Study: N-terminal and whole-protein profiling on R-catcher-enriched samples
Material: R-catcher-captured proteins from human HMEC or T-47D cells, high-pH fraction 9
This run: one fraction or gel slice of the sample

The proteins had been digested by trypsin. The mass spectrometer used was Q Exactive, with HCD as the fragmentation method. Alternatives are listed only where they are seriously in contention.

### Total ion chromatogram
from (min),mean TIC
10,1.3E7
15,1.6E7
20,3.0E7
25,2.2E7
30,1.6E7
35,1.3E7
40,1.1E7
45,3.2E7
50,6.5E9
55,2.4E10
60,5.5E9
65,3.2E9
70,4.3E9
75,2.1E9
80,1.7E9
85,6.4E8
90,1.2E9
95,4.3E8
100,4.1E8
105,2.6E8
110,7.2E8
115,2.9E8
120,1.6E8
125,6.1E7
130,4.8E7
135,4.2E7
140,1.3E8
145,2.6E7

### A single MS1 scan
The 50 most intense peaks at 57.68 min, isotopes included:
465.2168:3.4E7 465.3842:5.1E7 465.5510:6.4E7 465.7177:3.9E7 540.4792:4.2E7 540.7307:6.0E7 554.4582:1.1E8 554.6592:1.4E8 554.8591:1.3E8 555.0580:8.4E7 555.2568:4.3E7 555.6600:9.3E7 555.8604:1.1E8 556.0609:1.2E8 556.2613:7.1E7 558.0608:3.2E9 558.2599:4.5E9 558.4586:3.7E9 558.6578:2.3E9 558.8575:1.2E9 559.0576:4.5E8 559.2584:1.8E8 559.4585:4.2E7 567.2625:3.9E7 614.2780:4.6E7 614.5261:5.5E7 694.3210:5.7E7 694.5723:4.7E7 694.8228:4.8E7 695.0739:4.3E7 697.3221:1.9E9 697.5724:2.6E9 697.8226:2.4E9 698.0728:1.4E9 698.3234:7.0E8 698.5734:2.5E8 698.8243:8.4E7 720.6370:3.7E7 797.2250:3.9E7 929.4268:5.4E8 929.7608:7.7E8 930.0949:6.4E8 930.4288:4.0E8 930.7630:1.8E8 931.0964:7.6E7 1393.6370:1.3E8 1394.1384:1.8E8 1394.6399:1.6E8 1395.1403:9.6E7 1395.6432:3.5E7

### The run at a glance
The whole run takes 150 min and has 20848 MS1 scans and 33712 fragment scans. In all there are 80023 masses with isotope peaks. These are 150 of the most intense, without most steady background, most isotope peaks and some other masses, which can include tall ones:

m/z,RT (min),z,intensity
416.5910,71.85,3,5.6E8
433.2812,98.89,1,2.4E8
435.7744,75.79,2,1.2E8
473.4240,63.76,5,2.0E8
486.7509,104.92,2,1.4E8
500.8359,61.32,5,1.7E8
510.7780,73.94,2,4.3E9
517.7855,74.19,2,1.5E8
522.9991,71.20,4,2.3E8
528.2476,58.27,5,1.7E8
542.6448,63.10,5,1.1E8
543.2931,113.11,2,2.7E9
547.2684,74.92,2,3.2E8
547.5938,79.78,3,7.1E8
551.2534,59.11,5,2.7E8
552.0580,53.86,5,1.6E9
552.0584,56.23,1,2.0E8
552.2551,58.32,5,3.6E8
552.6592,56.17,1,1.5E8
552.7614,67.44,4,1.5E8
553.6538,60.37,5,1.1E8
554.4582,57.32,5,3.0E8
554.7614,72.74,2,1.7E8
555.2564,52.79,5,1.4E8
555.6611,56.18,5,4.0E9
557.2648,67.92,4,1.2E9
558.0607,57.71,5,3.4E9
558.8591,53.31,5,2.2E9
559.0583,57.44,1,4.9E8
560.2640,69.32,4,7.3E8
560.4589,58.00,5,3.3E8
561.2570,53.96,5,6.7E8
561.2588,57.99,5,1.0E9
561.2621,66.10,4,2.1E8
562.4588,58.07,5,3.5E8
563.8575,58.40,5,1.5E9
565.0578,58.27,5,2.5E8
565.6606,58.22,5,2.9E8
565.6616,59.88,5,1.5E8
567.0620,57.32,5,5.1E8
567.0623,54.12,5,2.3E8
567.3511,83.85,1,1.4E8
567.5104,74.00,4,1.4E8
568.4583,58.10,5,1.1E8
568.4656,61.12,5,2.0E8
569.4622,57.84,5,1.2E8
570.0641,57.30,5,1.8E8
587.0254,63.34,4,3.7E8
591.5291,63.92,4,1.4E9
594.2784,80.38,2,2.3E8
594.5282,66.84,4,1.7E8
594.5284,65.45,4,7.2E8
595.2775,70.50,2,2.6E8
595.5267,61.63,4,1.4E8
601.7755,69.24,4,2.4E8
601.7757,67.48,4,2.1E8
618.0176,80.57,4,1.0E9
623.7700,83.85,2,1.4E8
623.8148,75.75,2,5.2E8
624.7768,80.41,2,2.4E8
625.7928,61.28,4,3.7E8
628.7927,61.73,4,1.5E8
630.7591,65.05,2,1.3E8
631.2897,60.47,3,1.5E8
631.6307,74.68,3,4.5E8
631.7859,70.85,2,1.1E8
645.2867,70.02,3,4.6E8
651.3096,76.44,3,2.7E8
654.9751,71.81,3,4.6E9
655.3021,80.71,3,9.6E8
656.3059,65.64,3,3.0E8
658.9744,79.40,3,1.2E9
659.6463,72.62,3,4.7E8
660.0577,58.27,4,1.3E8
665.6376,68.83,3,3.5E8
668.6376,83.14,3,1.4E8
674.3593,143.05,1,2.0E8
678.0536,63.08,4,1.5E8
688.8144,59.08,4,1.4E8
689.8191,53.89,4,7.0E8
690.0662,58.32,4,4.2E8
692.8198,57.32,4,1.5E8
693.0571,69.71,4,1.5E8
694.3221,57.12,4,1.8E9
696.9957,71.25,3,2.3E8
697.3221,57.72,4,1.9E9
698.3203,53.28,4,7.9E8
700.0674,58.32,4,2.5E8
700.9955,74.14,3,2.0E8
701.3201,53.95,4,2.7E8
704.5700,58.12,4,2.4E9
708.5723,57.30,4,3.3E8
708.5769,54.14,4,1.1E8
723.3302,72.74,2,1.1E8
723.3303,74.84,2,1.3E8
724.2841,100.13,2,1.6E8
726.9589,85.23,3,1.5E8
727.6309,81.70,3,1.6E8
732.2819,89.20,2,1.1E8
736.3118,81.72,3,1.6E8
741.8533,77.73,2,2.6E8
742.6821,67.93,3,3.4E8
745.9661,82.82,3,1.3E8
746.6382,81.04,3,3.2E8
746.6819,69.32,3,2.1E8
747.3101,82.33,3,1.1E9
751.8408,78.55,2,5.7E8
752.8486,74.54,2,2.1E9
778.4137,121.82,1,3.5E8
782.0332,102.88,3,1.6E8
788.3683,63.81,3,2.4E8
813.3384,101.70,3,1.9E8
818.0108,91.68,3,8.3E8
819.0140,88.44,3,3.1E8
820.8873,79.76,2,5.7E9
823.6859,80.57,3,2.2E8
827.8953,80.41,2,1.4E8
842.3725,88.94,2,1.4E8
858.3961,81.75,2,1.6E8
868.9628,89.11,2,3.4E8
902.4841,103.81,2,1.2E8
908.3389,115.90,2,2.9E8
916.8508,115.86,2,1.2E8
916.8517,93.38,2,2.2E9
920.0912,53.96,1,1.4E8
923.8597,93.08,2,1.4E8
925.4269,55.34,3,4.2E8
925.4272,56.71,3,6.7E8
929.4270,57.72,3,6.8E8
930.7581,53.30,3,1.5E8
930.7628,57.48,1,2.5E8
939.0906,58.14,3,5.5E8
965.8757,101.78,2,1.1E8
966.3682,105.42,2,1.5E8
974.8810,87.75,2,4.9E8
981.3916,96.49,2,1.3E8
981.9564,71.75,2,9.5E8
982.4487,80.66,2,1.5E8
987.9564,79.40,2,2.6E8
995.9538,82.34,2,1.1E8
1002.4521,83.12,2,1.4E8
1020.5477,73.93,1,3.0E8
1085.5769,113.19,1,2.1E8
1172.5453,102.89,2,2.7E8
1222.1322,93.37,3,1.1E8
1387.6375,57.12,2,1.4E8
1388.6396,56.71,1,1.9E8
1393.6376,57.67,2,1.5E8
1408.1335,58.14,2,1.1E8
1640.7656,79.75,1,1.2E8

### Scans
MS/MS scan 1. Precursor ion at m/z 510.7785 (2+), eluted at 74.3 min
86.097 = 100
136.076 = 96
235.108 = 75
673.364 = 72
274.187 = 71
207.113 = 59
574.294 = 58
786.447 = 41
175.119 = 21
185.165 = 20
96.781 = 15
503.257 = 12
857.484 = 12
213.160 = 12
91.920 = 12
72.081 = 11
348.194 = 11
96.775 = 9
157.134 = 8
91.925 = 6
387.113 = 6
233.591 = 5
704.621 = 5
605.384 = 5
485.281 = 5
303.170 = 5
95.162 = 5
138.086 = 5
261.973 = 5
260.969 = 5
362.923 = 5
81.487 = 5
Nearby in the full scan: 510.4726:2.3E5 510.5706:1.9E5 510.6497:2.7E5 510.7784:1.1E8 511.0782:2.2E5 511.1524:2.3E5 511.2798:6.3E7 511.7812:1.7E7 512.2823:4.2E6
Marked peaks: [(175.119, "y1 +R"), (274.187, "y2 +V"), (503.257, "y4 +ND"), (574.294, "y5 +A"), (673.364, "y6 +V"), (786.447, "y7 +I"), (857.484, "y8 +A"), (235.108, "b2 +YA"), (348.194, "b3 +I"), (207.113, "a2"), (185.165, "int IV-CO"), (213.160, "int IV"), (72.081, "imm. V"), (86.097, "imm. L/I"), (136.076, "imm. Y")]
Best match: YAIVANDVR [99%]

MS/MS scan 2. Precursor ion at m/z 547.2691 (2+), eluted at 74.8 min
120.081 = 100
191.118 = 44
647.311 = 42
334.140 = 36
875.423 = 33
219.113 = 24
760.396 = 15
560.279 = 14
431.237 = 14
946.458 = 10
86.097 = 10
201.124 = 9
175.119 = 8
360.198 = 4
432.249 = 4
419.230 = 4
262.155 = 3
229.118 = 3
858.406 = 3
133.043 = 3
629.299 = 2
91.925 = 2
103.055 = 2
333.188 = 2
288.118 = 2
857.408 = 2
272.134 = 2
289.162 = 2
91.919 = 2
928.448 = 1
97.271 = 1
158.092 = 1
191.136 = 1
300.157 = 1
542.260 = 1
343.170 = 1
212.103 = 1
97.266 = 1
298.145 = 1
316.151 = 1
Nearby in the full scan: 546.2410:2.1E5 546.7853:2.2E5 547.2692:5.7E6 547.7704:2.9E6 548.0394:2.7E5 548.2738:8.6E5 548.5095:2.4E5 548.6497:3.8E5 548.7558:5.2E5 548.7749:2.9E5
Marked peaks: [(175.119, "y1 +R"), (289.162, "y2 +N"), (360.198, "y3 +A"), (431.237, "y4 +A"), (560.279, "y5 +E"), (647.311, "y6 +S"), (760.396, "y7 +L"), (875.423, "y8 +D"), (946.458, "y9 +A"), (219.113, "b2 +FA"), (334.140, "b3 +D"), (158.092, "y1-NH3"), (272.134, "y2-NH3"), (343.170, "y3-NH3"), (629.299, "y6-H2O"), (857.408, "y8-H2O"), (928.448, "y9-H2O"), (191.118, "a2"), (201.124, "int LS"), (229.118, "int DL"), (288.118, "int SEA"), (300.157, "int ADL"), (316.151, "int DLS"), (86.097, "imm. L/I"), (120.081, "imm. F")]
Best match: FADLSEAANR [99%]

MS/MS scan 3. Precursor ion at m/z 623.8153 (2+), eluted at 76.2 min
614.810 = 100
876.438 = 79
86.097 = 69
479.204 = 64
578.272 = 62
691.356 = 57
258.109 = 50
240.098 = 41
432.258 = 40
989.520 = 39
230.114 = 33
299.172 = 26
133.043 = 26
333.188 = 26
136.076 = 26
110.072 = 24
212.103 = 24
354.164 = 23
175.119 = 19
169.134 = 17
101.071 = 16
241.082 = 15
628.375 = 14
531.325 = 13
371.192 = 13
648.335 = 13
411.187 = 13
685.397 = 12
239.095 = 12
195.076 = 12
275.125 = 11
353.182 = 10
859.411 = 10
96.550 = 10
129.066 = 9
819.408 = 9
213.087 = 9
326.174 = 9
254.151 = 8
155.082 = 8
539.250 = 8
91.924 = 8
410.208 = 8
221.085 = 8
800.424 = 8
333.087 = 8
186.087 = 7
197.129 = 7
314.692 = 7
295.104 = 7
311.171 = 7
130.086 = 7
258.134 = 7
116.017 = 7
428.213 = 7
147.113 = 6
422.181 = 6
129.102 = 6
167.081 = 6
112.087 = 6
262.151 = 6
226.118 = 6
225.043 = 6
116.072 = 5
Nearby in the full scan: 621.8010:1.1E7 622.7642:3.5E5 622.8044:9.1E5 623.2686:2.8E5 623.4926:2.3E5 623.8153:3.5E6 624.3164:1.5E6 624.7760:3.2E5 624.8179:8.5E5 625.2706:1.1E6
Marked peaks: [(175.119, "y1 +R"), (262.151, "y2 +S"), (422.181, "y3 +C[Carbamidomethyl]"), (479.204, "y4 +G"), (578.272, "y5 +V"), (691.356, "y6 +I"), (819.408, "y7 +Q"), (410.208, "y7 2+"), (876.438, "y8 +G"), (989.520, "y9 +I"), (258.109, "b2 +QE"), (371.192, "b3 +I"), (428.213, "b4 +G"), (859.411, "y8-NH3"), (240.098, "b2-H2O"), (241.082, "b2-NH3"), (353.182, "b3-H2O"), (354.164, "b3-NH3"), (411.187, "b4-NH3"), (539.250, "b5-NH3"), (101.071, "a1"), (230.114, "a2"), (614.810, "precursor-H2O 2+"), (186.087, "int GQ"), (299.172, "int IGQ"), (86.097, "imm. L/I"), (112.087, "imm. R-NH3"), (133.043, "imm. C(cam)")]
Best match: QEIGQIVGC[Carbamidomethyl]SR [99%]

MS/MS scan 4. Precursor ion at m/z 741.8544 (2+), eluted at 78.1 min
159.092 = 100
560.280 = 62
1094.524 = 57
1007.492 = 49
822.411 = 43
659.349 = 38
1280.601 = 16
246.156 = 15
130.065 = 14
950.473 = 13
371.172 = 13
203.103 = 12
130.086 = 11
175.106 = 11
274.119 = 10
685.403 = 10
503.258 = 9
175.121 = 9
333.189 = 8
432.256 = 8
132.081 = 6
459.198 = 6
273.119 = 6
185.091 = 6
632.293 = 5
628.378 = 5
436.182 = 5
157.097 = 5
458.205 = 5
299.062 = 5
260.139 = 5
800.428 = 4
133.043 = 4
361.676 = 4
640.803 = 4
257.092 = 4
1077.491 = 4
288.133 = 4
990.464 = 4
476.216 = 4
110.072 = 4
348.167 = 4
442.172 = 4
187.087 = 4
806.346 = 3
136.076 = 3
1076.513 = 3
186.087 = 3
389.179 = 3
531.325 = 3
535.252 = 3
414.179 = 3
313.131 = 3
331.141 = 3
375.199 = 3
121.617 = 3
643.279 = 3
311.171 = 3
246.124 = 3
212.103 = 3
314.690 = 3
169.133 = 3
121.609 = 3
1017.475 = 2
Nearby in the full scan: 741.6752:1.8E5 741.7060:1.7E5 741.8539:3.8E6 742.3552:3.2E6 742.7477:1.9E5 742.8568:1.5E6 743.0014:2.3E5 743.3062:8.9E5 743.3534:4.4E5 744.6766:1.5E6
Marked peaks: [(175.121, "y1 +R"), (246.156, "y2 +A"), (375.199, "y3 +E"), (503.258, "y5 +GA"), (560.280, "y6 +G"), (659.349, "y7 +V"), (822.411, "y8 +Y"), (950.473, "y9 +Q"), (1007.492, "y10 +G"), (1094.524, "y11 +S"), (1280.601, "y12 +W"), (640.803, "y12 2+"), (203.103, "b2 +TT"), (389.179, "b3 +W"), (476.216, "b4 +S"), (990.464, "y10-NH3"), (1076.513, "y11-H2O"), (1077.491, "y11-NH3"), (632.293, "y12-NH3 2+"), (185.091, "b2-H2O"), (371.172, "b3-H2O"), (458.205, "b4-H2O"), (643.279, "b6-H2O"), (806.346, "b7-H2O"), (175.106, "a2"), (157.097, "int VG"), (186.087, "int GQ"), (246.124, "int WS-CO"), (260.139, "int TW-CO"), (273.119, "int SGQ"), (274.119, "int WS"), (288.133, "int TW"), (313.131, "int WSG-H2O"), (331.141, "int WSG"), (436.182, "int SGQY"), (459.198, "int WSGQ"), (136.076, "imm. Y"), (159.092, "imm. W")]
Best match: TTWSGQYVGGAEAR [99%]

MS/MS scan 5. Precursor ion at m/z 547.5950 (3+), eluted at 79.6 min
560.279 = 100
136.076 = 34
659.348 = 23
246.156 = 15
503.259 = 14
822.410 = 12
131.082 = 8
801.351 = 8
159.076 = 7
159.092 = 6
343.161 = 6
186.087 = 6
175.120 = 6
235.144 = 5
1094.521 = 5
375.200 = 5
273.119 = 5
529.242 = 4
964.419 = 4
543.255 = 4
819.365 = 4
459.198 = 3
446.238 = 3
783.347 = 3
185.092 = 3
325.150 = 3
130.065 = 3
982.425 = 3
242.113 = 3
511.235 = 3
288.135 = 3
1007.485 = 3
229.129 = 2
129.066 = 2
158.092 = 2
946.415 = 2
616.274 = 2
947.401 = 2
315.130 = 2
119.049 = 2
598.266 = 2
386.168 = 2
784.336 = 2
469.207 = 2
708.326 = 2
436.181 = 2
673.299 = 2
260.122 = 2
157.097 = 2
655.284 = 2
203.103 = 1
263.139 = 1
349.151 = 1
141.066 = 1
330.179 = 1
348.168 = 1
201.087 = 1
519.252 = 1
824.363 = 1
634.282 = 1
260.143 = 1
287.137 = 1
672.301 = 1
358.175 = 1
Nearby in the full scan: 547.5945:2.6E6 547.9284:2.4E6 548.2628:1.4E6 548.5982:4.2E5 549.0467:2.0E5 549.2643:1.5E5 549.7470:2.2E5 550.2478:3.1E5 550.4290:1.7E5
Relative to scan 4, the neutral mass is about 158.07 Da heavier. The peaks in common include scan 4's y2, y3, y5, y6, y7, y8, y10 and y11. Shifted by that mass: scan 4's b4 to 634.282 (b6 here).
Marked peaks: [(175.120, "y1 +R"), (246.156, "y2 +A"), (375.200, "y3 +E"), (446.238, "y4 +A"), (503.259, "y5 +G"), (560.279, "y6 +G"), (659.348, "y7 +V"), (330.179, "y7 2+"), (822.410, "y8 +Y"), (1007.485, "y10 +GQ"), (1094.521, "y11 +S"), (159.076, "b2 +SA"), (260.122, "b3 +T"), (634.282, "b6 +TWS"), (819.365, "b8 +GQ"), (982.425, "b9 +Y"), (158.092, "y1-NH3"), (229.129, "y2-NH3"), (358.175, "y3-NH3"), (543.255, "y6-NH3"), (141.066, "b2-H2O"), (242.113, "b3-H2O"), (343.161, "b4-H2O"), (529.242, "b5-H2O"), (616.274, "b6-H2O"), (673.299, "b7-H2O"), (801.351, "b8-H2O"), (964.419, "b9-H2O"), (131.082, "a2"), (129.066, "int GA"), (157.097, "int VG"), (185.092, "int TT-H2O"), (186.087, "int GQ"), (201.087, "int AE"), (203.103, "int TT"), (235.144, "int YV-CO"), (263.139, "int YV"), (273.119, "int SGQ"), (288.135, "int TW"), (315.130, "int GGAE"), (349.151, "int GQY"), (436.181, "int SGQY"), (459.198, "int WSGQ"), (136.076, "imm. Y"), (159.092, "imm. W")]
Best match: SATTWSGQYVGGAEAR [99%]

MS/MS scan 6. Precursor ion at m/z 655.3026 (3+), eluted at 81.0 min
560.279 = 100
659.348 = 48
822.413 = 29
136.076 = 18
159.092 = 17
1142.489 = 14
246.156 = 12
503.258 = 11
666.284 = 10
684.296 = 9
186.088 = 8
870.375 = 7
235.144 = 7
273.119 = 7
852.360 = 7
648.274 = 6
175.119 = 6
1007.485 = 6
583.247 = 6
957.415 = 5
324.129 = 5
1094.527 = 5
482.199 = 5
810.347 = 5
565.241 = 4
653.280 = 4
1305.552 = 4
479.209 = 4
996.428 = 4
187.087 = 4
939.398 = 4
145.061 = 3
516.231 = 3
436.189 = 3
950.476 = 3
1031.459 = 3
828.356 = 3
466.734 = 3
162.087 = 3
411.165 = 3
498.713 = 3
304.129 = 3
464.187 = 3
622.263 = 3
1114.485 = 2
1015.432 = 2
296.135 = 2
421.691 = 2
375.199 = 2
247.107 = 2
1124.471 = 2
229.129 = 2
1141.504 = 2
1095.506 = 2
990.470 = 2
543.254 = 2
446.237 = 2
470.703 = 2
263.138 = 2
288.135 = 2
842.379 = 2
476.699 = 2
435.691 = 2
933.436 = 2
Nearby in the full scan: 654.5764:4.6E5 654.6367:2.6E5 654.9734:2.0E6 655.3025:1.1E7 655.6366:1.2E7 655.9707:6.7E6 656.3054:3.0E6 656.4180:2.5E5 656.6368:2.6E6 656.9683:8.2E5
Relative to scan 5, this peptide measures about 323.12 Da heavier. Recurring here: scan 5's y3, y4, y5, y6, y7, y8, y10 and y11. Shifted by that mass: scan 5's b2 to 482.199 (b5 here), b3 to 583.247 (b6 here), b6 to 957.415 (b9 here), b8 to 1142.489 (b11 here), b9 to 1305.552 (b12 here).
Marked peaks: [(175.119, "y1 +R"), (246.156, "y2 +A"), (375.199, "y3 +E"), (446.237, "y4 +A"), (503.258, "y5 +G"), (560.279, "y6 +G"), (659.348, "y7 +V"), (822.413, "y8 +Y"), (950.476, "y9 +Q"), (1007.485, "y10 +G"), (1094.527, "y11 +S"), (324.129, "b3 +N[Deamidated]AH"), (411.165, "b4 +S"), (482.199, "b5 +A"), (583.247, "b6 +T"), (684.296, "b7 +T"), (870.375, "b8 +W"), (435.691, "b8 2+"), (957.415, "b9 +S"), (479.209, "b9 2+"), (1142.489, "b11 +GQ"), (1305.552, "b12 +Y"), (653.280, "b12 2+"), (229.129, "y2-NH3"), (543.254, "y6-NH3"), (933.436, "y9-NH3"), (466.734, "y9-H2O 2+"), (990.470, "y10-NH3"), (464.187, "b5-H2O"), (565.241, "b6-H2O"), (666.284, "b7-H2O"), (852.360, "b8-H2O"), (939.398, "b9-H2O"), (996.428, "b10-H2O"), (498.713, "b10-H2O 2+"), (1124.471, "b11-H2O"), (296.135, "a3"), (842.379, "a8"), (145.061, "int SG"), (186.088, "int GQ"), (235.144, "int YV-CO"), (263.138, "int YV"), (273.119, "int SGQ"), (288.135, "int TW"), (136.076, "imm. Y"), (159.092, "imm. W")]
Best match: N[Deamidated]AHSATTWSGQYVGGAEAR [95%]

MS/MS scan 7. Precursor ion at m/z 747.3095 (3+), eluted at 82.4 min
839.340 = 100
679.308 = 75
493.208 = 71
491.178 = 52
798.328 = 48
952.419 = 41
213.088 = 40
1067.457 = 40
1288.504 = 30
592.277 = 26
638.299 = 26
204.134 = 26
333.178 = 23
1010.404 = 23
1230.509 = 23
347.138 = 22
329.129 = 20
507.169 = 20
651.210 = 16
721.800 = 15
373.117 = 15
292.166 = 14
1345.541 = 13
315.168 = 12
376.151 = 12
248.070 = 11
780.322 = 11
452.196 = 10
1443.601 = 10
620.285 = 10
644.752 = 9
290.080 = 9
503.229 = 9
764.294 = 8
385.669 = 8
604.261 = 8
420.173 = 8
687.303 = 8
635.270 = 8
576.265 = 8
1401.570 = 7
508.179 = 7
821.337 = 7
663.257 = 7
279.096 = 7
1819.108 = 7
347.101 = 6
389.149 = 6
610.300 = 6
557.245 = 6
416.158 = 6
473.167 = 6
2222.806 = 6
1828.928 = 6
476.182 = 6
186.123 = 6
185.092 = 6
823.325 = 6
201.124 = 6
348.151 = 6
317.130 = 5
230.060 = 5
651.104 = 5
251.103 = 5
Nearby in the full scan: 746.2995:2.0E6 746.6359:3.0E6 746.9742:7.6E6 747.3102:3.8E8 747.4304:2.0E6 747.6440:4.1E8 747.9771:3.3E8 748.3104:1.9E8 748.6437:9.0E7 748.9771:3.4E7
Marked peaks: [(204.134, "y2 +GK"), (333.178, "y3 +E"), (493.208, "y4 +C[Carbamidomethyl]"), (592.277, "y5 +V"), (679.308, "y6 +S"), (839.340, "y7 +C[Carbamidomethyl]"), (420.173, "y7 2+"), (952.419, "y8 +L"), (1067.457, "y9 +D"), (1230.509, "y10 +Y"), (1345.541, "y11 +D"), (721.800, "y12 2+ +P"), (292.166, "b2 +YK"), (452.196, "b3 +C[Carbamidomethyl]"), (638.299, "b5 +SV"), (798.328, "b6 +C[Carbamidomethyl]"), (1010.404, "b8 +PD"), (1288.504, "b10 +YD"), (644.752, "b10 2+"), (1401.570, "b11 +L"), (186.123, "y2-H2O"), (315.168, "y3-H2O"), (476.182, "y4-NH3"), (620.285, "b5-H2O"), (780.322, "b6-H2O"), (610.300, "a5"), (185.092, "int PD-CO"), (213.088, "int PD"), (230.060, "int C[Carbamidomethyl]S-H2O"), (248.070, "int C[Carbamidomethyl]S"), (251.103, "int DY-CO"), (279.096, "int DY"), (290.080, "int C[Carbamidomethyl]E"), (329.129, "int C[Carbamidomethyl]SV-H2O"), (347.101, "int C[Carbamidomethyl]EG"), (347.138, "int C[Carbamidomethyl]SV"), (373.117, "int C[Carbamidomethyl]PD"), (376.151, "int PDY"), (389.149, "int DLC[Carbamidomethyl]"), (491.178, "int PDYD"), (507.169, "int C[Carbamidomethyl]SVC[Carbamidomethyl]"), (604.261, "int PDYDL"), (764.294, "int PDYDLC[Carbamidomethyl]")]
Best match: YKC[Carbamidomethyl]SVC[Carbamidomethyl]PDYDLC[Carbamidomethyl]SVC[Carbamidomethyl]EGK [99%]

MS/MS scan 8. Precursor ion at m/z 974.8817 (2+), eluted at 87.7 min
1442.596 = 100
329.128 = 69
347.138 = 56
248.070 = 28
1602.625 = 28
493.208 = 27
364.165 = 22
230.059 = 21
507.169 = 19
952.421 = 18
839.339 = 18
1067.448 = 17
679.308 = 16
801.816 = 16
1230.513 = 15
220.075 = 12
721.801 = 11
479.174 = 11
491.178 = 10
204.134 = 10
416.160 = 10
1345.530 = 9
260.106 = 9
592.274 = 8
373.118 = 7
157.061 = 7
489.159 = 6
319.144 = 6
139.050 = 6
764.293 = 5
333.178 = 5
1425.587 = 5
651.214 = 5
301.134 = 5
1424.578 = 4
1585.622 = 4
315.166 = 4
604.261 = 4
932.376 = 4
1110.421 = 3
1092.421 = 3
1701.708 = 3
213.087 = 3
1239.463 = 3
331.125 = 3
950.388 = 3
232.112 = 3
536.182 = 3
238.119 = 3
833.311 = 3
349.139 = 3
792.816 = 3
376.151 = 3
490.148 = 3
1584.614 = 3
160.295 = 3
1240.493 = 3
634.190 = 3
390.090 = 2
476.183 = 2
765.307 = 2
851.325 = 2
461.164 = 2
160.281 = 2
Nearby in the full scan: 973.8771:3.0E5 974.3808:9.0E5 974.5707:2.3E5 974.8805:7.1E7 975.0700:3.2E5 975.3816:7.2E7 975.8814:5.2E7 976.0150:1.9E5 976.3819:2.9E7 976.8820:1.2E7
Against scan 7, this peptide measures about 291.16 Da lighter. Shared peaks include that scan's y5, y6, y7, y8, y9, y10, y11 and y12 2+. Shifted by that mass: that scan's b5 to 347.138 (b3 here), b6 to 507.169 (b4 here), b11 to 1110.421 (b9 here).
Marked peaks: [(204.134, "y2 +GK"), (333.178, "y3 +E"), (493.208, "y4 +C[Carbamidomethyl]"), (592.274, "y5 +V"), (679.308, "y6 +S"), (839.339, "y7 +C[Carbamidomethyl]"), (952.421, "y8 +L"), (1067.448, "y9 +D"), (1230.513, "y10 +Y"), (1345.530, "y11 +D"), (1442.596, "y12 +P"), (721.801, "y12 2+"), (1602.625, "y13 +C[Carbamidomethyl]"), (801.816, "y13 2+"), (1701.708, "y14 +V"), (248.070, "b2 +C[Carbamidomethyl]S"), (347.138, "b3 +V"), (507.169, "b4 +C[Carbamidomethyl]"), (1110.421, "b9"), (315.166, "y3-H2O"), (476.183, "y4-NH3"), (1424.578, "y12-H2O"), (1584.614, "y13-H2O"), (792.816, "y13-H2O 2+"), (230.059, "b2-H2O"), (329.128, "b3-H2O"), (489.159, "b4-H2O"), (1092.421, "b9-H2O"), (220.075, "a2"), (319.144, "a3"), (479.174, "a4"), (213.087, "int PD"), (232.112, "int VC[Carbamidomethyl]-CO"), (260.106, "int VC[Carbamidomethyl]"), (373.118, "int C[Carbamidomethyl]PD"), (376.151, "int PDY"), (491.178, "int PDYD"), (536.182, "int C[Carbamidomethyl]PDY"), (604.261, "int PDYDL"), (764.293, "int PDYDLC[Carbamidomethyl]"), (1425.587, "y12-H2O M+1"), (1585.622, "y13-H2O M+1")]
Best match: C[Carbamidomethyl]SVC[Carbamidomethyl]PDYDLC[Carbamidomethyl]SVC[Carbamidomethyl]EGK [99%]

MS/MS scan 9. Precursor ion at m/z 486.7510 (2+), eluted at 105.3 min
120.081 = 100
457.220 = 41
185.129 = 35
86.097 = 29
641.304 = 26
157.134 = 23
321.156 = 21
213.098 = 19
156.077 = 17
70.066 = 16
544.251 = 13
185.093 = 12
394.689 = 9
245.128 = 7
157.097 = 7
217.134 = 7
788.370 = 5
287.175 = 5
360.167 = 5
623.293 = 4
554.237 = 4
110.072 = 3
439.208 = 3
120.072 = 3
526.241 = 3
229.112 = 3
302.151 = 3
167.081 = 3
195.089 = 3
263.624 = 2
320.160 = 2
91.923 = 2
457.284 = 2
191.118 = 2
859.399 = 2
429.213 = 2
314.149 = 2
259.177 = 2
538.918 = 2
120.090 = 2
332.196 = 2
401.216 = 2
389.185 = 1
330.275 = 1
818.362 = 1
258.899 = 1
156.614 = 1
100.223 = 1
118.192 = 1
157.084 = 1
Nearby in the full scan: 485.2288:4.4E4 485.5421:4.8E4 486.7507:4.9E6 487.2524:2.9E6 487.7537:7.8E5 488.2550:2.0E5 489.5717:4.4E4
Marked peaks: [(156.077, "y1 +H"), (213.098, "y2 +G"), (360.167, "y3 +F"), (457.220, "y4 +P"), (229.112, "y4 2+"), (544.251, "y5 +S"), (641.304, "y6 +P"), (321.156, "y6 2+"), (788.370, "y7 +F"), (394.689, "y7 2+"), (185.129, "b2 +LA"), (332.196, "b3 +F"), (195.089, "y2-H2O"), (439.208, "y4-H2O"), (526.241, "y5-H2O"), (263.624, "y5-H2O 2+"), (623.293, "y6-H2O"), (157.134, "a2"), (157.097, "int PS-CO"), (167.081, "int PS-H2O"), (185.093, "int PS"), (217.134, "int FP-CO"), (245.128, "int FP"), (302.151, "int PFG"), (389.185, "int SPFG"), (429.213, "int FPSP"), (70.066, "imm. P"), (86.097, "imm. L/I"), (110.072, "imm. H"), (120.081, "imm. F")]
Best match: LAFPSPFGH [99%]

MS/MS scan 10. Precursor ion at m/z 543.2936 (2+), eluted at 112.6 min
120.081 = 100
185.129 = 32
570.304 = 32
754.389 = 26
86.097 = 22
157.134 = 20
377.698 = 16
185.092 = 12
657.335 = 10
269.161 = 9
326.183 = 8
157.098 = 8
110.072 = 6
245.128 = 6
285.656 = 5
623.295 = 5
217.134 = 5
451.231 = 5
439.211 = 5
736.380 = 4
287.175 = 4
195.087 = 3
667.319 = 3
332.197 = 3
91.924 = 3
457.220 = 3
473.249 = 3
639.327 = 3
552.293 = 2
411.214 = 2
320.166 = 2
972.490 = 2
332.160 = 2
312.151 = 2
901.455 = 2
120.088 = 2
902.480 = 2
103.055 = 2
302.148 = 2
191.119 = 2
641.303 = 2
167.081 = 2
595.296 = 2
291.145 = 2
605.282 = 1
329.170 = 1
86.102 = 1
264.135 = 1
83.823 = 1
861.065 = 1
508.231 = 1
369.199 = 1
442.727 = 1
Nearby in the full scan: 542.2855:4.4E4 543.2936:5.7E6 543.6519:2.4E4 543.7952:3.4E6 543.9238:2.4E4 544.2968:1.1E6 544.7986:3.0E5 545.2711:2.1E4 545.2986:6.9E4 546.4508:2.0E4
Against scan 9, the neutral mass is about 113.09 Da heavier. Shared peaks include scan 9's b2 and b3. Moved by the same mass, divided by the ion's charge: that scan's y1 to 269.161 (y2 here), y2 to 326.183 (y3 here), y3 to 473.249 (y4 here), y4 to 570.304 (y5 here), y4 2+ to 285.656 (y5 2+ here).
Marked peaks: [(269.161, "y2 +HL"), (326.183, "y3 +G"), (473.249, "y4 +F"), (570.304, "y5 +P"), (285.656, "y5 2+"), (657.335, "y6 +S"), (329.170, "y6 2+"), (754.389, "y7 +P"), (377.698, "y7 2+"), (901.455, "y8 +F"), (451.231, "y8 2+"), (972.490, "y9 +A"), (185.129, "b2 +LA"), (332.197, "b3 +F"), (639.327, "y6-H2O"), (320.166, "y6-H2O 2+"), (736.380, "y7-H2O"), (157.134, "a2"), (157.098, "int PS-CO"), (167.081, "int PS-H2O"), (185.092, "int PS"), (195.087, "int GH"), (217.134, "int FP-CO"), (245.128, "int FP"), (302.148, "int PFG"), (332.160, "int FPS"), (439.211, "int PFGH"), (623.295, "int PSPFGH"), (86.097, "imm. L/I"), (110.072, "imm. H"), (120.081, "imm. F")]
Best match: LAFPSPFGHL [99%]

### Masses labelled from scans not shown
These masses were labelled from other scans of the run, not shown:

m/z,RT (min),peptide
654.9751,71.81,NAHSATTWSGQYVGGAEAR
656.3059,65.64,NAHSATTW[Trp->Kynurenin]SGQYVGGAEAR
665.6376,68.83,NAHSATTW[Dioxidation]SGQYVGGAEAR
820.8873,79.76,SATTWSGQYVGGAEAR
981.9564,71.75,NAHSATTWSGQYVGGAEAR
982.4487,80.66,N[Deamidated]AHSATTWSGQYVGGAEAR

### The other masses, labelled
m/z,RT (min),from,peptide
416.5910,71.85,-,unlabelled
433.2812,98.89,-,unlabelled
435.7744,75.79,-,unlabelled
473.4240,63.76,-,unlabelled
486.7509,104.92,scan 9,LAFPSPFGH
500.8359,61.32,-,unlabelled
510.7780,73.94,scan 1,YAIVANDVR
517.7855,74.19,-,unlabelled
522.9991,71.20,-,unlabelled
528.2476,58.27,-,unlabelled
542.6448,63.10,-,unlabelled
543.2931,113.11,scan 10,LAFPSPFGHL
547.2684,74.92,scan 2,FADLSEAANR
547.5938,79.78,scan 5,SATTWSGQYVGGAEAR
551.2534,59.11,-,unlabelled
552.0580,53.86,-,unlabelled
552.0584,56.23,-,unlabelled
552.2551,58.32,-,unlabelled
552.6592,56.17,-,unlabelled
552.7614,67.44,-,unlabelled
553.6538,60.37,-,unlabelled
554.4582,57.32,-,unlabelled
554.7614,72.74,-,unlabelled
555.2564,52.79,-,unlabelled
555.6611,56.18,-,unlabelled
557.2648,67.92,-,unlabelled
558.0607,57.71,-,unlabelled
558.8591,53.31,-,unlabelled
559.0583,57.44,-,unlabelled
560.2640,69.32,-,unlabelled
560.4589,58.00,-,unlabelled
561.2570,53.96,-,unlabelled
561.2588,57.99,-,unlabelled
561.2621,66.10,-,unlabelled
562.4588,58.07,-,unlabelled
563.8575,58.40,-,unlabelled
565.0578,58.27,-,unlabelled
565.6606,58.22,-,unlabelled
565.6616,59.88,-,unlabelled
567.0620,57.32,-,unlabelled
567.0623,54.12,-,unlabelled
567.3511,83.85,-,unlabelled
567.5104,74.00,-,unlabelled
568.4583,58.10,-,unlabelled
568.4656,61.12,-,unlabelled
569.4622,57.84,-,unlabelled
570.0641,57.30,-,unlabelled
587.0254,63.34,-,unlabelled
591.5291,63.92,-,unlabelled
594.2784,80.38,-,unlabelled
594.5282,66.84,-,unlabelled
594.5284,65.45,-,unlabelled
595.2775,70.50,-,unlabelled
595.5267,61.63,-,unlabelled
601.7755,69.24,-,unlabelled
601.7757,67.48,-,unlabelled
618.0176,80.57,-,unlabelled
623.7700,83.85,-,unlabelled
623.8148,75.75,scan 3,QEIGQIVGC[Carbamidomethyl]SR
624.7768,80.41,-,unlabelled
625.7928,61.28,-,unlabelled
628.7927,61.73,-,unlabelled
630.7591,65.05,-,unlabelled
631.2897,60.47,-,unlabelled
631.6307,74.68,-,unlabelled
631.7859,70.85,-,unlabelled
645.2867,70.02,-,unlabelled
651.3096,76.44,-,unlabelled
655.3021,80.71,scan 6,N[Deamidated]AHSATTWSGQYVGGAEAR
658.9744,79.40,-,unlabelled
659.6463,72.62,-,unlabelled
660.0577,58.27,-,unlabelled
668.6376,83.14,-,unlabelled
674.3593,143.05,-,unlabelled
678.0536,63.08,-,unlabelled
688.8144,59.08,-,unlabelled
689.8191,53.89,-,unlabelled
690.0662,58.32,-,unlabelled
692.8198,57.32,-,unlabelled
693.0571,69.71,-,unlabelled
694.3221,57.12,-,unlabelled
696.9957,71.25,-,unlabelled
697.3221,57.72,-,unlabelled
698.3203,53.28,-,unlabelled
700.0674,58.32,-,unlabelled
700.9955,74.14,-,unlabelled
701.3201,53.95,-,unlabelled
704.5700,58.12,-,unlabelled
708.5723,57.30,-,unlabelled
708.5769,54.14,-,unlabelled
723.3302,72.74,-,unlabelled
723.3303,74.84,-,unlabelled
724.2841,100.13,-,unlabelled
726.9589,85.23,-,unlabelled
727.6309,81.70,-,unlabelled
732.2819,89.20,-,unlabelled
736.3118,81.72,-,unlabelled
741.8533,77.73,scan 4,TTWSGQYVGGAEAR
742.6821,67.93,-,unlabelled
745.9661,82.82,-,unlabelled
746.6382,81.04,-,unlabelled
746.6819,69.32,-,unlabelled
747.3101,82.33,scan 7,YKC[Carbamidomethyl]SVC[Carbamidomethyl]PDYDLC[Carbamidomethyl]SVC[Carbamidomethyl]EGK
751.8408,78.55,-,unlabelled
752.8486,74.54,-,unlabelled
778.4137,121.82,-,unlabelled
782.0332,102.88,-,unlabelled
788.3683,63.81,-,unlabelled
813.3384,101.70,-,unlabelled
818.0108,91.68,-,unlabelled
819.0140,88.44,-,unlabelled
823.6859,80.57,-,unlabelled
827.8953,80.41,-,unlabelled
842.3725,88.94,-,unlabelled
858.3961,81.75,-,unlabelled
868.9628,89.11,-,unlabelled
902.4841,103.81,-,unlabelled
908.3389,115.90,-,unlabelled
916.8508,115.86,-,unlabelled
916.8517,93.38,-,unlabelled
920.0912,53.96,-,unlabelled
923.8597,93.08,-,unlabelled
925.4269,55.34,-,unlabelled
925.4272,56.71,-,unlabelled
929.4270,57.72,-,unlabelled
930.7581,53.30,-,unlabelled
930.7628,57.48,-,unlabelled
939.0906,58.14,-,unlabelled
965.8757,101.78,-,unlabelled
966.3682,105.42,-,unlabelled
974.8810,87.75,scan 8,C[Carbamidomethyl]SVC[Carbamidomethyl]PDYDLC[Carbamidomethyl]SVC[Carbamidomethyl]EGK
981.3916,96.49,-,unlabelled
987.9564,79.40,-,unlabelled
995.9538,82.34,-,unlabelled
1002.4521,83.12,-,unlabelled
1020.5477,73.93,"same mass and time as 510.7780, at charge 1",YAIVANDVR
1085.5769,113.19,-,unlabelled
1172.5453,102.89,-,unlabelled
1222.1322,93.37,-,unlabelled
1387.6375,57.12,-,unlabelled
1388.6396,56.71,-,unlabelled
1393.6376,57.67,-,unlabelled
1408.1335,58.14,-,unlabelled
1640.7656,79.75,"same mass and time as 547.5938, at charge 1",SATTWSGQYVGGAEAR